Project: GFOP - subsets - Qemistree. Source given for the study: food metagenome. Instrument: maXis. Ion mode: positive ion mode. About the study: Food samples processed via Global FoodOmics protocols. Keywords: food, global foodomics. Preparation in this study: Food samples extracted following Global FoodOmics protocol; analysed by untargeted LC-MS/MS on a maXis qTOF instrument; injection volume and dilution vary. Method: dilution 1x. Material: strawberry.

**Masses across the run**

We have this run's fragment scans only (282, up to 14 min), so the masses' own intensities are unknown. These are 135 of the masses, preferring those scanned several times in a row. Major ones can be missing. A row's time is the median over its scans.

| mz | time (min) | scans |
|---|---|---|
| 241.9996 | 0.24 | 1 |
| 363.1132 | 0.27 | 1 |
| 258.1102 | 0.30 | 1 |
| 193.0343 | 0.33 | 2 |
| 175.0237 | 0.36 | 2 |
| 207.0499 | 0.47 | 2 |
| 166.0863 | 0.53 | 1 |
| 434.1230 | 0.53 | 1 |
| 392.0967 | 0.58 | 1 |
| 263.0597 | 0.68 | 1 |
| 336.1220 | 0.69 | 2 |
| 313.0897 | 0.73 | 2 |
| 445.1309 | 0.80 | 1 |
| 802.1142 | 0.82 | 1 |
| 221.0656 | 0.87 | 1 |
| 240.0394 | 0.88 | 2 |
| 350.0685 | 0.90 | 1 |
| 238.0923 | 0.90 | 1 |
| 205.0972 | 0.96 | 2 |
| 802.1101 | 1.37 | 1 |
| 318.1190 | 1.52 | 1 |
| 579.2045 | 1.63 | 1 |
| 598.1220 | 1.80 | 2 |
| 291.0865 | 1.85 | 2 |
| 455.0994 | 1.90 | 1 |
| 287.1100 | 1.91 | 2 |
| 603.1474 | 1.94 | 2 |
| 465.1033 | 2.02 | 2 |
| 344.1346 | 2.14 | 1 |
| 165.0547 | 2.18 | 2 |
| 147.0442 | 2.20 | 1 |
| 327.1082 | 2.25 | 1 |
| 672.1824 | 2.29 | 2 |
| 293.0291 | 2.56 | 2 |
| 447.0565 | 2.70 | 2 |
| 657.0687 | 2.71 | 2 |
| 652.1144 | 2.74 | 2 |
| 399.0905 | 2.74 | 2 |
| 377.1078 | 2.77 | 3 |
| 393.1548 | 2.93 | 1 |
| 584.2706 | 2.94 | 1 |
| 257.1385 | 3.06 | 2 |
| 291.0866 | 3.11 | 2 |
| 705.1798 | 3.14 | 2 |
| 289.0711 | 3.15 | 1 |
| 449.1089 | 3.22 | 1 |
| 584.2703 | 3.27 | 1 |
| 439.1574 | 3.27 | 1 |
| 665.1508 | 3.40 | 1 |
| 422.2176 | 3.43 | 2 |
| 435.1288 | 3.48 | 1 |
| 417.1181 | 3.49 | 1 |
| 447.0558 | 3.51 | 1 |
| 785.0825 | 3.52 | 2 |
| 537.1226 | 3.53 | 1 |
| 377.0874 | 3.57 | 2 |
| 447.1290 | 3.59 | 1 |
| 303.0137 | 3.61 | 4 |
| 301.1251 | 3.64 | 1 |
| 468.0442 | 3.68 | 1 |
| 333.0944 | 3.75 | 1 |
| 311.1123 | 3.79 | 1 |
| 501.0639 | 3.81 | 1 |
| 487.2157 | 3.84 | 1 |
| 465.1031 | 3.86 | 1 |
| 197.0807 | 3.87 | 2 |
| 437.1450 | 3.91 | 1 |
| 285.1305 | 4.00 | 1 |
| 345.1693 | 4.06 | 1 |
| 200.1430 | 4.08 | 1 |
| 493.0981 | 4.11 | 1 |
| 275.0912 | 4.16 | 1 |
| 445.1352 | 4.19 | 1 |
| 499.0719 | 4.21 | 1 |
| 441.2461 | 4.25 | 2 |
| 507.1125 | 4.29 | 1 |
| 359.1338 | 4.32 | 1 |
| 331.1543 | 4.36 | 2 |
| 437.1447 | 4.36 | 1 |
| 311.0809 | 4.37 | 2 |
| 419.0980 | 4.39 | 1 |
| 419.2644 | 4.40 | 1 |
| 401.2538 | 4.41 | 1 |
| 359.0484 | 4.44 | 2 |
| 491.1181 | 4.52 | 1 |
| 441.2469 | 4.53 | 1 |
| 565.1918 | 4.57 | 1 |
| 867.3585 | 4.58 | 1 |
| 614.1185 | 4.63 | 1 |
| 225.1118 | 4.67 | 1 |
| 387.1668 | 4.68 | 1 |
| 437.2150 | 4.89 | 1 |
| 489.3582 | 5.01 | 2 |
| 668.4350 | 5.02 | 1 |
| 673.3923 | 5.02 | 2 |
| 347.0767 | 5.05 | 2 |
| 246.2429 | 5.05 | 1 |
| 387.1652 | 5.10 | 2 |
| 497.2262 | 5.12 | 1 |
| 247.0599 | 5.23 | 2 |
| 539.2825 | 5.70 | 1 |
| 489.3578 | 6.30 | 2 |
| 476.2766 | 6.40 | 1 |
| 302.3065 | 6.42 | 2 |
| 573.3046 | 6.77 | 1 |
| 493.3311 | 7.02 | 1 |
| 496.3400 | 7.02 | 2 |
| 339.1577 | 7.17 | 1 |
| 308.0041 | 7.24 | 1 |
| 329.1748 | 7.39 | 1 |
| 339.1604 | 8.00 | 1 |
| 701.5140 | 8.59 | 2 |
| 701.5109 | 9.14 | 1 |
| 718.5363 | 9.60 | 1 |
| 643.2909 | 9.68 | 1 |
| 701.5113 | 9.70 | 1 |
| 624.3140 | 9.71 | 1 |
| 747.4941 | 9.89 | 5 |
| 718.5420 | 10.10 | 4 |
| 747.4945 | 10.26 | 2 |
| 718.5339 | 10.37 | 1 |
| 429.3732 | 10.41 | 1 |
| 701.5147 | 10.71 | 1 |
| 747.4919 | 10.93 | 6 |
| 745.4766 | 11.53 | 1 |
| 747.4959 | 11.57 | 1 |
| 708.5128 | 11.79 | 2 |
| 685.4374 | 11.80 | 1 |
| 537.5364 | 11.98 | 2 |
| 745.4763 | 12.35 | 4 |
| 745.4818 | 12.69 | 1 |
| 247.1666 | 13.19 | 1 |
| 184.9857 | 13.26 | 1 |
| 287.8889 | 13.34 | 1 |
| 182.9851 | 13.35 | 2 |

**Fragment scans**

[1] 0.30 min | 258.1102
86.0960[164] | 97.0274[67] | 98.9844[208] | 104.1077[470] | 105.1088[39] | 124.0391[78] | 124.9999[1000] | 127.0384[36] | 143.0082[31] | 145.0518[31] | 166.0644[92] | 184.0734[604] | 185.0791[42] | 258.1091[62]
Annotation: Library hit: Glycero-3-phosphocholine; C8H20NO6P; [M+H]+; C[N+](C)(C)CCOP(=O)([O-])OCC(O)CO. Alternative with the same formula: LPE O-3:0 (CCCOCC(O)COP(=O)(O)OCCN). Compound class: Lipids and lipid-like molecules > Glycerophospholipids.
Peak formulas, by exact mass: 86.0960: C5H12N+ (loss of C3H9O6P); 98.9844: H4O4P+ (loss of C8H17NO2); 104.1077: C5H14NO+ (loss of C3H7O5P); 124.9999: C2H6O4P+ (loss of C6H15NO2); 184.0734: C5H15NO4P+ (loss of C3H6O2); 258.1091: C8H21NO6P+ (precursor)

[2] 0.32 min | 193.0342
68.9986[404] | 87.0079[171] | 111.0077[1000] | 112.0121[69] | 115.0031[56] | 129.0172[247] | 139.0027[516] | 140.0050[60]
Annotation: Level 2: Citric acid | C6H8O7 | [M+H]+ | O=C(O)CC(O)(CC(=O)O)C(=O)O. Compound class: Organic acids and derivatives > Carboxylic acids and derivatives.
Peak formulas, by exact mass: 87.0079: C3H3O3+ (loss of C3H6O4); 111.0077: C5H3O3+; 115.0031: C4H3O4+ (loss of C2H6O3)

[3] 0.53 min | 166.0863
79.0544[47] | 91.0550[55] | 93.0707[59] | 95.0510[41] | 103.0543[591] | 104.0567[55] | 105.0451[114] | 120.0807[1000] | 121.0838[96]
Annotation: Level 2: Phenylalanine | C9H11NO2 | [M+H]+ | NC(Cc1ccccc1)C(=O)O.
Peak formulas, by exact mass: 79.0544: C6H7+ from *c1ccccc1; 91.0550: C7H7+ benzyl/tropylium; 93.0707: C7H9+ from *Cc1ccccc1; 103.0543: C8H7+ (loss of CH5NO2); 120.0807: C8H10N+ phenylalanine immonium

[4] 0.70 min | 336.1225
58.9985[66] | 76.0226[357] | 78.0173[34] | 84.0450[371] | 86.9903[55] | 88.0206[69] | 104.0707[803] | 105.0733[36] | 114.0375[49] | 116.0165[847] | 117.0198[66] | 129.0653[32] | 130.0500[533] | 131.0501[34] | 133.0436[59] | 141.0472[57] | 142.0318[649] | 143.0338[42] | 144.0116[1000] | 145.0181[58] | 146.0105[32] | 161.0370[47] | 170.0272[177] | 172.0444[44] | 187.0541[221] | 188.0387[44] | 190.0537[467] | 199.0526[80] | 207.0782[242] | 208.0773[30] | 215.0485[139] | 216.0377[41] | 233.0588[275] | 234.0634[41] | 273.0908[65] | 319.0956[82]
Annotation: Likely Glutathione ethyl ester, CCOC(=O)CNC(=O)C(CS)NC(=O)CCC(N)C(=O)O or a close isomer (C12H21N3O6S, [M+H]+). Likely class: Carboxylic acids and derivatives.
Peak formulas, by exact mass: 76.0226: C2H6NS+; 84.0450: C4H6NO+; 86.9903: C3H3OS+; 104.0707: C4H10NO2+; 114.0375: C5H8NS+; 116.0165: C4H6NOS+; 130.0500: C5H8NO3+; 133.0436: C4H9N2OS+; 141.0472: C6H9N2S+ (loss of C6H13NO6); 142.0318: C6H8NOS+ (loss of C6H14N2O5); 144.0116: C5H6NO2S+ (loss of C7H16N2O4); 170.0272: C7H8NO2S+ (loss of C5H14N2O4); 187.0541: C7H11N2O2S+ (loss of C5H11NO4); 188.0387: C7H10NO3S+ (loss of C5H12N2O3); 190.0537: C7H12NO3S+ (loss of C5H10N2O3); 215.0485: C8H11N2O3S+ (loss of C4H11NO3); 233.0588: C8H13N2O4S+ (loss of C4H9NO2); 273.0908: C11H17N2O4S+ (loss of CH5NO2); 319.0956: C12H19N2O6S+ (loss of NH3)

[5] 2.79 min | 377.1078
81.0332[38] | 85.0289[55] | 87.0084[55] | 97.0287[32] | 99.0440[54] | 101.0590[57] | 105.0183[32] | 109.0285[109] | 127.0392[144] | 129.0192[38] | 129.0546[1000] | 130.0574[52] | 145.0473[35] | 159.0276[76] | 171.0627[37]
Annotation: Tentatively Furaneol 4-(6-malonylglucoside), CC1=C(OC2OC(COC(=O)CC(=O)O)C(O)C(O)C2O)C(=O)C(C)O1 or a related isomer (C15H20O11, [M+H]+).
Peak formulas, by exact mass: 85.0289: C4H5O2+; 87.0084: C3H3O3+; 99.0440: C5H7O2+; 101.0590: C5H9O2+; 109.0285: C6H5O2+; 127.0392: C6H7O3+; 129.0546: C6H9O3+

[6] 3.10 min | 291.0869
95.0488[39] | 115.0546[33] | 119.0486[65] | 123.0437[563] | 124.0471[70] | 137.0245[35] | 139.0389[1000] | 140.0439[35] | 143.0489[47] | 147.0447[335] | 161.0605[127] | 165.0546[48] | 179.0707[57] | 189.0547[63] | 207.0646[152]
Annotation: [M+H]+, C15H14O6, Oc1cc(O)c2c(c1)OC(c1ccc(O)c(O)c1)C(O)C2, epicatechin [level 2] Ambiguous: 3`,4,4`,5,7-Pentahydroxyflavan (Oc1cc(O)c2c(c1)OC(c1ccc(O)c(O)c1)CC2O) fits too.
Peak formulas, by exact mass: 115.0546: C9H7+ (loss of C6H8O6); 119.0486: C8H7O+ (loss of C7H8O5); 123.0437: C7H7O2+ (loss of C8H8O4); 139.0389: C7H7O3+ (loss of C8H8O3); 143.0489: C10H7O+ (loss of C5H8O5); 147.0447: C9H7O2+ (loss of C6H8O4); 161.0605: C10H9O2+ (loss of C5H6O4); 165.0546: C9H9O3+ (loss of C6H6O3); 179.0707: C10H11O3+ (loss of C5H4O3); 189.0547: C11H9O3+ (loss of C4H6O3); 207.0646: C11H11O4+ (loss of C4H4O2)

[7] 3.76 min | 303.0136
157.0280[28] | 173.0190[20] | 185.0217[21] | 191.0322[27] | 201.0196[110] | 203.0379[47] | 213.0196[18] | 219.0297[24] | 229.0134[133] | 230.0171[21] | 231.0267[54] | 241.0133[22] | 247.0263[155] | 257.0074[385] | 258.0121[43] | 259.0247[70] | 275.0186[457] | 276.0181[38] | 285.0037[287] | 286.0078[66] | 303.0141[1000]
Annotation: [M+H]+ of Ellagic acid (C14H6O8); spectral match. O=c1oc2c(O)c(O)cc3c(=O)oc4c(O)c(O)cc1c4c23.
Peak formulas, by exact mass: 219.0297: C11H7O5+ (loss of C3O3); 259.0247: C13H7O6+ (loss of CO2); 275.0186: C13H7O7+ (loss of CO); 303.0141: C14H7O8+ (precursor)

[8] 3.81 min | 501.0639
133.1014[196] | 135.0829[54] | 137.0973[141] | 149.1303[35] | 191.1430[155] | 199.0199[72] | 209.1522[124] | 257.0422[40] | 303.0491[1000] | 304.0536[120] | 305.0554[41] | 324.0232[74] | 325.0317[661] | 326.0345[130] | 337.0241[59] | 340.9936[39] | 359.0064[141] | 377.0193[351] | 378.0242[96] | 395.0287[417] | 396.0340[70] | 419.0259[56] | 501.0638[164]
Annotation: Tentatively Quercetin-3-O-glucuronide, O=C(O)C1OC(Oc2c(-c3ccc(O)c(O)c3)oc3cc(O)cc(O)c3c2=O)C(O)C(O)C1O or a related isomer (C21H18O13, [M+Na]+). Likely class: Flavonoids.
Ranked candidates for C21H18O13 [M+Na]+: Quercetin-3-O-glucuronide, O=C(O)C1OC(Oc2c(-c3ccc(O)c(O)c3)oc3cc(O)cc(O)c3c2=O)C(O)C(O)C1O: 0.29; Hypolaetin 8-glucuronide, O=C(O)C1OC(Oc2c(O)cc(O)c3c(=O)cc(-c4ccc(O)c(O)c4)oc23)C(O)C(O)C1O: 0.07; O=C(O)C1OC(Oc2cc3oc(-c4ccc(O)c(O)c4)cc(=O)c3c(O)c2O)C(O)C(O)C1O: 0.05; other: 0.59
Peak formulas, by exact mass: 133.1014: C10H13+; 325.0317: C15H10NaO7+ (loss of C6H8O6); 419.0259: C18H11O12+ (loss of C3H7NaO); 501.0638: C21H18NaO13+ (precursor)

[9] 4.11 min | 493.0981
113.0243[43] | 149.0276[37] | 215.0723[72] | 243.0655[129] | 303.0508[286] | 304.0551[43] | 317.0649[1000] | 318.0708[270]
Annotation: Likely COc1cc(-c2oc3cc(O)cc(O)c3c(=O)c2OC2OC(C(=O)O)C(O)C(O)C2O)ccc1O or a close isomer (C22H20O13, [M+H]+). Likely class: Flavonoids.
Peak formulas, by exact mass: 113.0243: C5H5O3+; 243.0655: C14H11O4+; 303.0508: C15H11O7+ (loss of C7H10O6); 317.0649: C16H13O7+ (loss of C6H8O6)

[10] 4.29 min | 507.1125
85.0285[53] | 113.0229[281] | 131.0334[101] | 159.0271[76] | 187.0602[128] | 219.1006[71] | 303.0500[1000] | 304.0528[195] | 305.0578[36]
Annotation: Tentatively CCOC(=O)C1OC(Oc2c(-c3ccc(O)c(O)c3)oc3cc(O)cc(O)c3c2=O)C(O)C(O)C1O or a related isomer (C23H22O13, [M+H]+). Likely class: Flavonoids.
Ranked candidates for C23H22O13 [M+H]+: CCOC(=O)C1OC(Oc2c(-c3ccc(O)c(O)c3)oc3cc(O)cc(O)c3c2=O)C(O)C(O)C1O: 0.25; other: 0.75
Peak formulas, by exact mass: 85.0285: C4H5O2+; 113.0229: C5H5O3+; 131.0334: C5H7O4+; 187.0602: C8H11O5+; 303.0500: C15H11O7+

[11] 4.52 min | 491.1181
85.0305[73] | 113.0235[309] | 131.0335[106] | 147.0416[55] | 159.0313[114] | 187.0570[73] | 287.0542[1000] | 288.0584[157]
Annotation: Tentatively kaempferol-O-acetylhexoside, CC(=O)OCC1OC(Oc2c(-c3ccc(O)cc3)oc3cc(O)cc(O)c3c2=O)C(O)C(O)C1O or a related isomer (C23H22O12, [M+H]+). Likely class: Flavonoids.
Peak formulas, by exact mass: 113.0235: C5H5O3+; 131.0335: C5H7O4+; 287.0542: C15H11O6+

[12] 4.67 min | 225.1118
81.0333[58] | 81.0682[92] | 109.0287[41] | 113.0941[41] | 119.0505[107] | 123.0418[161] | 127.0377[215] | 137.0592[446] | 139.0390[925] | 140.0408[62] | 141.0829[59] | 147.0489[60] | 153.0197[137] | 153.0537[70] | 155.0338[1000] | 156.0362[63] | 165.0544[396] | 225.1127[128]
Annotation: [M+H]+ of C12H16O4; best candidate, uncertain: 2,4,6-trihydroxyphenylhexan-1-one, CCCCCC(=O)c1c(O)cc(O)cc1O.
Ranked candidates for C12H16O4 [M+H]+: 2,4,6-trihydroxyphenylhexan-1-one, CCCCCC(=O)c1c(O)cc(O)cc1O: 0.61; other: 0.39
Peak formulas, by exact mass: 81.0333: C5H5O+ (loss of C7H12O3); 109.0287: C6H5O2+ (loss of C6H12O2); 137.0592: C8H9O2+ (loss of C4H8O2); 139.0390: C7H7O3+ (loss of C5H10O); 155.0338: C7H7O4+ (loss of C5H10); 165.0544: C9H9O3+ (loss of C3H8O); 225.1127: C12H17O4+ (precursor)

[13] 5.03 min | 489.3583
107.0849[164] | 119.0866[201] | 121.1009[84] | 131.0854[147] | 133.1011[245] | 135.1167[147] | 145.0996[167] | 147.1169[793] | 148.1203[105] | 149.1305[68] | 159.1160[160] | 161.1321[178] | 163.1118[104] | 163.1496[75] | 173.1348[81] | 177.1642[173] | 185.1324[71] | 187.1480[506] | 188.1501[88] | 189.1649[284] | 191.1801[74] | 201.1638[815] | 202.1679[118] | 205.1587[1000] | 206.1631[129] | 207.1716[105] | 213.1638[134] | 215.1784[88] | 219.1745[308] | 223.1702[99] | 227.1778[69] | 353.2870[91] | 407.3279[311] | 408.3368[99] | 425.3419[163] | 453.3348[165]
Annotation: [M+H]+ of euscaphic acid (C30H48O5); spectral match. CC1CCC2(C(=O)O)CCC3(C)C(=CCC4C5(C)CC(O)C(O)C(C)(C)C5CCC43C)C2C1(C)O The spectrum does not separate it from arjunic acid (CC1(C)CCC2(C(=O)O)CCC3(C)C(=CCC4C5(C)CC(O)C(O)C(C)(C)C5CCC43C)C2C1O).
Peak formulas, by exact mass: 107.0849: C8H11+; 119.0866: C9H11+; 121.1009: C9H13+; 131.0854: C10H11+; 133.1011: C10H13+; 135.1167: C10H15+; 147.1169: C11H15+; 159.1160: C12H15+; 161.1321: C12H17+; 163.1118: C11H15O+; 177.1642: C13H21+; 187.1480: C14H19+; 189.1649: C14H21+; 191.1801: C14H23+; 201.1638: C15H21+; 205.1587: C14H21O+; 213.1638: C16H21+; 219.1745: C15H23O+; 425.3419: C29H45O2+ (loss of CH2O2 + H2O)

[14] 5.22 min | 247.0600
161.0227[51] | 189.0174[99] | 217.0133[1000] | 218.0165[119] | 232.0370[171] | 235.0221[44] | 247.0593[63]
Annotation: Putatively Isopimpinellin (C13H10O5, [M+H]+): O(C)c1c2ccoc2c(OC)c2oc(=O)ccc12.
Peak formulas, by exact mass: 161.0227: C9H5O3+ (loss of C4H6O2); 232.0370: C12H8O5+•; 247.0593: C13H11O5+ (precursor)

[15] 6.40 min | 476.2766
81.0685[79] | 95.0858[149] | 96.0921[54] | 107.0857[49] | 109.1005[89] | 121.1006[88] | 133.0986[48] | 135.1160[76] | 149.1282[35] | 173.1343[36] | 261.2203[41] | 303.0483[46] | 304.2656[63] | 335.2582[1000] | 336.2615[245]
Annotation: [M+H]+ of LPE 18:3, C23H42NO7P (rule-based lipid annotation).
Peak formulas, by exact mass: 95.0858: C7H11+; 107.0857: C8H11+; 109.1005: C8H13+; 121.1006: C9H13+; 135.1160: C10H15+; 335.2582: C21H35O3+ (loss of C2H8NO4P)

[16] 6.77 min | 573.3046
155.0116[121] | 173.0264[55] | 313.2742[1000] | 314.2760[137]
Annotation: Probably LPI 16:0, C25H49O12P, as [M+H]+.
Peak formulas, by exact mass: 313.2742: C19H37O3+

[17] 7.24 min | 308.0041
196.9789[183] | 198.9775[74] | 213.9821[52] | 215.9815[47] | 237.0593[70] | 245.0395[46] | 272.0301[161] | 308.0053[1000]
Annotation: C15H8Cl2FNO, seen as [M+H]+; assigned to Quinoxyfen, Fc1ccc(Oc2ccnc3cc(Cl)cc(Cl)c23)cc1.

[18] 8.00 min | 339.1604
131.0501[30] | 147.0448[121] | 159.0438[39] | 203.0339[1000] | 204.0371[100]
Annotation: Likely Bergamottin, CC(C)=CCCC(C)=CCOc1c2ccoc2cc2oc(=O)ccc12 (C21H22O4, [M+H]+).
Ranked candidates for C21H22O4 [M+H]+: Bergamottin, CC(C)=CCCC(C)=CCOc1c2ccoc2cc2oc(=O)ccc12: 0.72; other: 0.28
Peak formulas, by exact mass: 147.0448: C9H7O2+ (loss of C12H16O2); 203.0339: C11H7O4+ from *Oc1c2ccoc2cc2oc(=O)ccc12

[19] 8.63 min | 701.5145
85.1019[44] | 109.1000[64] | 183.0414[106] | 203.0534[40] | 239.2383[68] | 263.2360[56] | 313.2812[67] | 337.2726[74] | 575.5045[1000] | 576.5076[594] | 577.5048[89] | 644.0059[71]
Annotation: Tentatively 1-palmitoyl-2-linoleoyl-glycero-3-phosphoethanol, CCCCCC=CCC=CCCCCCCCC(=O)OC(COC(=O)CCCCCCCCCCCCCCC)COP(=O)(O)OCC or a related isomer (C39H73O8P, [M+H]+). Likely class: Glycerophospholipids.
Peak formulas, by exact mass: 85.1019: C6H13+; 183.0414: C5H12O5P+; 337.2726: C21H37O3+; 575.5045: C37H67O4+ (loss of C2H7O4P)

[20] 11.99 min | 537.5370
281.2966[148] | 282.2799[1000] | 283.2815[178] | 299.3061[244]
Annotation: Tentatively N-[2-(hexadecanoylamino)ethyl]hexadecanamide, CCCCCCCCCCCCCCCC(=O)NCCNC(=O)CCCCCCCCCCCCCCC or a related isomer (C34H68N2O2, [M+H]+). Likely class: Fatty Acyls.
Peak formulas, by exact mass: 282.2799: C18H36NO+; 299.3061: C18H39N2O+

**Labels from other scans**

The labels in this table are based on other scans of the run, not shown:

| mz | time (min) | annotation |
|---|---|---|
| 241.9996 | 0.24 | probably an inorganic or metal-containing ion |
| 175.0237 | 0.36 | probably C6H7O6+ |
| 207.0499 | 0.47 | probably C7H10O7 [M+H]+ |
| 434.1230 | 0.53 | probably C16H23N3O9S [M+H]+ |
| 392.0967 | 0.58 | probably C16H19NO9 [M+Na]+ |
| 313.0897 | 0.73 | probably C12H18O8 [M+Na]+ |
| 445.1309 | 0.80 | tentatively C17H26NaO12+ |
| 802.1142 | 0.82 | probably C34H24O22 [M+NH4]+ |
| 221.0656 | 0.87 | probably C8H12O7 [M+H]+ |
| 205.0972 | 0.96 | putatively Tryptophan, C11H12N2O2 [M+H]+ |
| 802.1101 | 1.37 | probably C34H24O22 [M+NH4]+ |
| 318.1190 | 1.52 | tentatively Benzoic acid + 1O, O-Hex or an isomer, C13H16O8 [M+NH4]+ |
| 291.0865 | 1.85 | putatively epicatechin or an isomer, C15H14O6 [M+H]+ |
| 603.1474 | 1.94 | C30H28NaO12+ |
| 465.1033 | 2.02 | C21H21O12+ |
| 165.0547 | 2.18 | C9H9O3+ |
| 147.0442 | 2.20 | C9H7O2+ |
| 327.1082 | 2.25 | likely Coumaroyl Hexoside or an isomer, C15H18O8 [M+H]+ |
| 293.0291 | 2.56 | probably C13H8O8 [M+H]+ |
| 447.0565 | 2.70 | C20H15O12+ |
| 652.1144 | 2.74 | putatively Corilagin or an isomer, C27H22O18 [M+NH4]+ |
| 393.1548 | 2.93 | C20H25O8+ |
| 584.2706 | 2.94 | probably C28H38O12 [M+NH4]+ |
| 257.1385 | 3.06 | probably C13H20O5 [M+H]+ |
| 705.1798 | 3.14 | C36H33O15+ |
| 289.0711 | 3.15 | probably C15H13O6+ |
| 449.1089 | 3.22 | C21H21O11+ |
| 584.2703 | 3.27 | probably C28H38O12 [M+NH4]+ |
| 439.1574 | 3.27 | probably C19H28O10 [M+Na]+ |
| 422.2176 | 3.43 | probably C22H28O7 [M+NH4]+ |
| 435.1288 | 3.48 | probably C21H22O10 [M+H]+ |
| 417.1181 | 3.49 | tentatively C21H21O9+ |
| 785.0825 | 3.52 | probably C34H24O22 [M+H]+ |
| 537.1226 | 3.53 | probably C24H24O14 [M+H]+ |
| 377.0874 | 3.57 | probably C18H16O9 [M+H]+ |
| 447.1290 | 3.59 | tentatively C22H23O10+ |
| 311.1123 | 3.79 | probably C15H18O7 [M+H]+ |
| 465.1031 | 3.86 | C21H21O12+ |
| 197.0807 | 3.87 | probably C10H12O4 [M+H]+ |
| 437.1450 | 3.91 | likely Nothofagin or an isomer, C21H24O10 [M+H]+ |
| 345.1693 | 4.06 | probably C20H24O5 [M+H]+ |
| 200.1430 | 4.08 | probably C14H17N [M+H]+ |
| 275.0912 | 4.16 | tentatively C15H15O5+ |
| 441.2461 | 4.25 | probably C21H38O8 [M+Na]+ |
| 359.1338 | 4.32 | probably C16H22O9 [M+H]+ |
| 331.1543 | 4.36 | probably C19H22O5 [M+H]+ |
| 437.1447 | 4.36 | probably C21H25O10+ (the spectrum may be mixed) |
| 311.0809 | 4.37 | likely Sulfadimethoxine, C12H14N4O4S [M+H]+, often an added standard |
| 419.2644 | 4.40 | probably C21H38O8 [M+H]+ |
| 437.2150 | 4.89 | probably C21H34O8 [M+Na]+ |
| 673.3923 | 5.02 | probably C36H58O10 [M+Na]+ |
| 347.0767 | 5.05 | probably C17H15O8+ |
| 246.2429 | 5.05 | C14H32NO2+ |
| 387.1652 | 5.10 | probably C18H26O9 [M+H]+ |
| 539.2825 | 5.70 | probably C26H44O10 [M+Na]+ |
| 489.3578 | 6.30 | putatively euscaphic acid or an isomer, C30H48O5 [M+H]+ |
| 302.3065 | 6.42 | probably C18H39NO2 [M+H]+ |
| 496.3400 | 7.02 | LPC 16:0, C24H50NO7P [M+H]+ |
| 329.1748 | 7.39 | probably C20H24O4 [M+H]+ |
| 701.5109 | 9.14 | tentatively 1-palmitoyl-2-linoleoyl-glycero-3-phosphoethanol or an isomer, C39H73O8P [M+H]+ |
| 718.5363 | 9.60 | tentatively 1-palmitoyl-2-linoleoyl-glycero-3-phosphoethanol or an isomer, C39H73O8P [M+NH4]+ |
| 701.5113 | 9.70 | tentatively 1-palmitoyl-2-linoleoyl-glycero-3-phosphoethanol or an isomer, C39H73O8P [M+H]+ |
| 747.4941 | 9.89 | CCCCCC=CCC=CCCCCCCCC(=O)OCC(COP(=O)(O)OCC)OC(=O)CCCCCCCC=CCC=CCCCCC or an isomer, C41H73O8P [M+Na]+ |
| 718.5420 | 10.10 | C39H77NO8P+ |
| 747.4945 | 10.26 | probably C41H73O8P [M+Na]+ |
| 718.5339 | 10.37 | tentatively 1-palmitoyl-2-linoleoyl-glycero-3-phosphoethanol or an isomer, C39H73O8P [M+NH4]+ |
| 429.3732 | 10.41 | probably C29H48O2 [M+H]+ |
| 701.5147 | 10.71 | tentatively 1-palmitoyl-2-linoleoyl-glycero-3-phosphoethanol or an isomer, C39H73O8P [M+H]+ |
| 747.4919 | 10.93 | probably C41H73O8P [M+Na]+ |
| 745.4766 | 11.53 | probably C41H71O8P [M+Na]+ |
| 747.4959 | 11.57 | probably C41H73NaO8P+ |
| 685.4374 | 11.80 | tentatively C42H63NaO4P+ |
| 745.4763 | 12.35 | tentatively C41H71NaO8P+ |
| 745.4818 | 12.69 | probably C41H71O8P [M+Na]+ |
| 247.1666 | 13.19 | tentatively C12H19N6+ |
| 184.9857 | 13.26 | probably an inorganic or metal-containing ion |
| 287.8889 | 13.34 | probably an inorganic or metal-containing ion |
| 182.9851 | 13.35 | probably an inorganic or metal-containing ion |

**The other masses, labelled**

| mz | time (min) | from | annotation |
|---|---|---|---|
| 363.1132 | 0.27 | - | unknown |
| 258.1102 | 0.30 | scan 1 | putatively Glycero-3-phosphocholine or an isomer, C8H20NO6P [M+H]+ |
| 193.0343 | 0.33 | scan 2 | putatively Citric acid, C6H8O7 [M+H]+ |
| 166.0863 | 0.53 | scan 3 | putatively Phenylalanine, C9H11NO2 [M+H]+ |
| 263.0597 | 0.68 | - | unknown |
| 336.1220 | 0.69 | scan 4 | likely Glutathione ethyl ester or an isomer, C12H21N3O6S [M+H]+ |
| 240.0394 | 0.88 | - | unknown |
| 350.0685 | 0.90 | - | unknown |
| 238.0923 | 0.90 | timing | probably [M+NH4]+ of the molecule that gives 221.0656 (C8H12O7) |
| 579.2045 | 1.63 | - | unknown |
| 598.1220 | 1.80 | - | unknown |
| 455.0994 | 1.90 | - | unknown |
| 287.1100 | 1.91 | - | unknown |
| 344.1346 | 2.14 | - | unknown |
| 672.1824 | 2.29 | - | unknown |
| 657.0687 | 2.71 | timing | probably [M+Na]+ of the molecule that gives 652.1144 (putatively Corilagin or an isomer) |
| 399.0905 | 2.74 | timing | probably [M+Na]+ of the molecule that gives 377.1078 (tentatively Furaneol 4-(6-malonylglucoside) or an isomer) |
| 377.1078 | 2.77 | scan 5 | tentatively Furaneol 4-(6-malonylglucoside) or an isomer, C15H20O11 [M+H]+ |
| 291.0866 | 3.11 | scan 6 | putatively epicatechin or an isomer, C15H14O6 [M+H]+ |
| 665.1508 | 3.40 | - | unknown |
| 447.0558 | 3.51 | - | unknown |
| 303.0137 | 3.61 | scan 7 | putatively Ellagic acid, C14H6O8 [M+H]+ |
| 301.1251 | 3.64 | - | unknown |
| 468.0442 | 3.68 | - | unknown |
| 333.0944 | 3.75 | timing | probably [M+Na]+ of the molecule that gives 311.1123 (C15H18O7) |
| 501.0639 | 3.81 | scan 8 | tentatively Quercetin-3-O-glucuronide or an isomer, C21H18O13 [M+Na]+ |
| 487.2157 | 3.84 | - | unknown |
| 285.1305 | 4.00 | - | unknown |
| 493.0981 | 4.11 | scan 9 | likely COc1cc(-c2oc3cc(O)cc(O)c3c(=O)c2OC2OC(C(=O)O)C(O)C(O)C2O)ccc1O or an isomer, C22H20O13 [M+H]+ |
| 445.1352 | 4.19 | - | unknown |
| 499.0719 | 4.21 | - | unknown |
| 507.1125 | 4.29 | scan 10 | tentatively CCOC(=O)C1OC(Oc2c(-c3ccc(O)c(O)c3)oc3cc(O)cc(O)c3c2=O)C(O)C(O)C1O or an isomer, C23H22O13 [M+H]+ |
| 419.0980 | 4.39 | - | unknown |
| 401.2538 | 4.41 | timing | probably [M+H-H2O]+ of the molecule that gives 419.2644 (C21H38O8) |
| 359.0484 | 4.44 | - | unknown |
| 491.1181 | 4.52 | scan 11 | tentatively kaempferol-O-acetylhexoside or an isomer, C23H22O12 [M+H]+ |
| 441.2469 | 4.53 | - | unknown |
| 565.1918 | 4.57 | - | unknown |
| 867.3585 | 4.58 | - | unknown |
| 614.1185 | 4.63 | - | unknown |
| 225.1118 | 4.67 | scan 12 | tentatively 2,4,6-trihydroxyphenylhexan-1-one, C12H16O4 [M+H]+ |
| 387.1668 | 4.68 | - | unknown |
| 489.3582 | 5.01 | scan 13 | putatively euscaphic acid or an isomer, C30H48O5 [M+H]+ |
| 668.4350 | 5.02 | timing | probably [M+NH4]+ of the molecule that gives 673.3923 (C36H58O10) |
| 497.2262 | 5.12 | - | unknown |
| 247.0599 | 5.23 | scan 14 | putatively Isopimpinellin, C13H10O5 [M+H]+ |
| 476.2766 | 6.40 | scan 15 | LPE 18:3, C23H42NO7P [M+H]+ |
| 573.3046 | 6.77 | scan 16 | likely LPI 16:0, C25H49O12P [M+H]+ |
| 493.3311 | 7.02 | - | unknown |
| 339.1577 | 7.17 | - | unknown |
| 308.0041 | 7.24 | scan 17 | likely Quinoxyfen, C15H8Cl2FNO [M+H]+ |
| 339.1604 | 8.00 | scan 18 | likely Bergamottin, C21H22O4 [M+H]+ |
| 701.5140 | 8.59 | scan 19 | tentatively 1-palmitoyl-2-linoleoyl-glycero-3-phosphoethanol or an isomer, C39H73O8P [M+H]+ |
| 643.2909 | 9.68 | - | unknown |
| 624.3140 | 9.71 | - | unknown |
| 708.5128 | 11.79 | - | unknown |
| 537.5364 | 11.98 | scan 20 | tentatively N-[2-(hexadecanoylamino)ethyl]hexadecanamide or an isomer, C34H68N2O2 [M+H]+, usually a lab contaminant |

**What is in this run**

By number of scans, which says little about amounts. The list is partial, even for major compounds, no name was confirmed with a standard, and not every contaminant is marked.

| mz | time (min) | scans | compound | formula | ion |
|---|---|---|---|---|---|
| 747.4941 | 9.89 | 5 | CCCCCC=CCC=CCCCCCCCC(=O)OCC(COP(=O)(O)OCC)OC(=O)CCCCCCCC=CCC=CCCCCC or an isomer | C41H73O8P | [M+Na]+ |
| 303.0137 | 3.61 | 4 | putatively Ellagic acid | C14H6O8 | [M+H]+ |
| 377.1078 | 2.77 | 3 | tentatively Furaneol 4-(6-malonylglucoside) or an isomer | C15H20O11 | [M+H]+ |
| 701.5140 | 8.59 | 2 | tentatively 1-palmitoyl-2-linoleoyl-glycero-3-phosphoethanol or an isomer | C39H73O8P | [M+H]+ |
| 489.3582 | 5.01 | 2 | putatively euscaphic acid or an isomer | C30H48O5 | [M+H]+ |
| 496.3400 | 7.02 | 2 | LPC 16:0 | C24H50NO7P | [M+H]+ |
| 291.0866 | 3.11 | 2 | putatively epicatechin or an isomer | C15H14O6 | [M+H]+ |
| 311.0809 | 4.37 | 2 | likely Sulfadimethoxine, often an added standard | C12H14N4O4S | [M+H]+ |
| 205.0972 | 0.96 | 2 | putatively Tryptophan | C11H12N2O2 | [M+H]+ |
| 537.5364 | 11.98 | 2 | tentatively N-[2-(hexadecanoylamino)ethyl]hexadecanamide or an isomer, usually a lab contaminant | C34H68N2O2 | [M+H]+ |
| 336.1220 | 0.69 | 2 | likely Glutathione ethyl ester or an isomer | C12H21N3O6S | [M+H]+ |
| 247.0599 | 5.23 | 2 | putatively Isopimpinellin | C13H10O5 | [M+H]+ |
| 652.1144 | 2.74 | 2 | putatively Corilagin or an isomer | C27H22O18 | [M+NH4]+ |
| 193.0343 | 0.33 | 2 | putatively Citric acid | C6H8O7 | [M+H]+ |
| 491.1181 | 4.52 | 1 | tentatively kaempferol-O-acetylhexoside or an isomer | C23H22O12 | [M+H]+ |
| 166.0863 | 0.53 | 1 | putatively Phenylalanine | C9H11NO2 | [M+H]+ |
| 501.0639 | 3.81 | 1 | tentatively Quercetin-3-O-glucuronide or an isomer | C21H18O13 | [M+Na]+ |
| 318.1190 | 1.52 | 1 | tentatively Benzoic acid + 1O, O-Hex or an isomer | C13H16O8 | [M+NH4]+ |
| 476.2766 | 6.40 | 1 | LPE 18:3 | C23H42NO7P | [M+H]+ |
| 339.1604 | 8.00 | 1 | likely Bergamottin | C21H22O4 | [M+H]+ |
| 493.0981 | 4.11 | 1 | likely COc1cc(-c2oc3cc(O)cc(O)c3c(=O)c2OC2OC(C(=O)O)C(O)C(O)C2O)ccc1O or an isomer | C22H20O13 | [M+H]+ |
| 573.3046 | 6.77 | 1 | likely LPI 16:0 | C25H49O12P | [M+H]+ |
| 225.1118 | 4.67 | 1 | tentatively 2,4,6-trihydroxyphenylhexan-1-one | C12H16O4 | [M+H]+ |
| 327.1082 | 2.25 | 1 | likely Coumaroyl Hexoside or an isomer | C15H18O8 | [M+H]+ |
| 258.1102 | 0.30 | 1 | putatively Glycero-3-phosphocholine or an isomer | C8H20NO6P | [M+H]+ |
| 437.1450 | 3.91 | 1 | likely Nothofagin or an isomer | C21H24O10 | [M+H]+ |
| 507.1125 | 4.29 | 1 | tentatively CCOC(=O)C1OC(Oc2c(-c3ccc(O)c(O)c3)oc3cc(O)cc(O)c3c2=O)C(O)C(O)C1O or an isomer | C23H22O13 | [M+H]+ |
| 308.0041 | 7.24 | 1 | likely Quinoxyfen | C15H8Cl2FNO | [M+H]+ |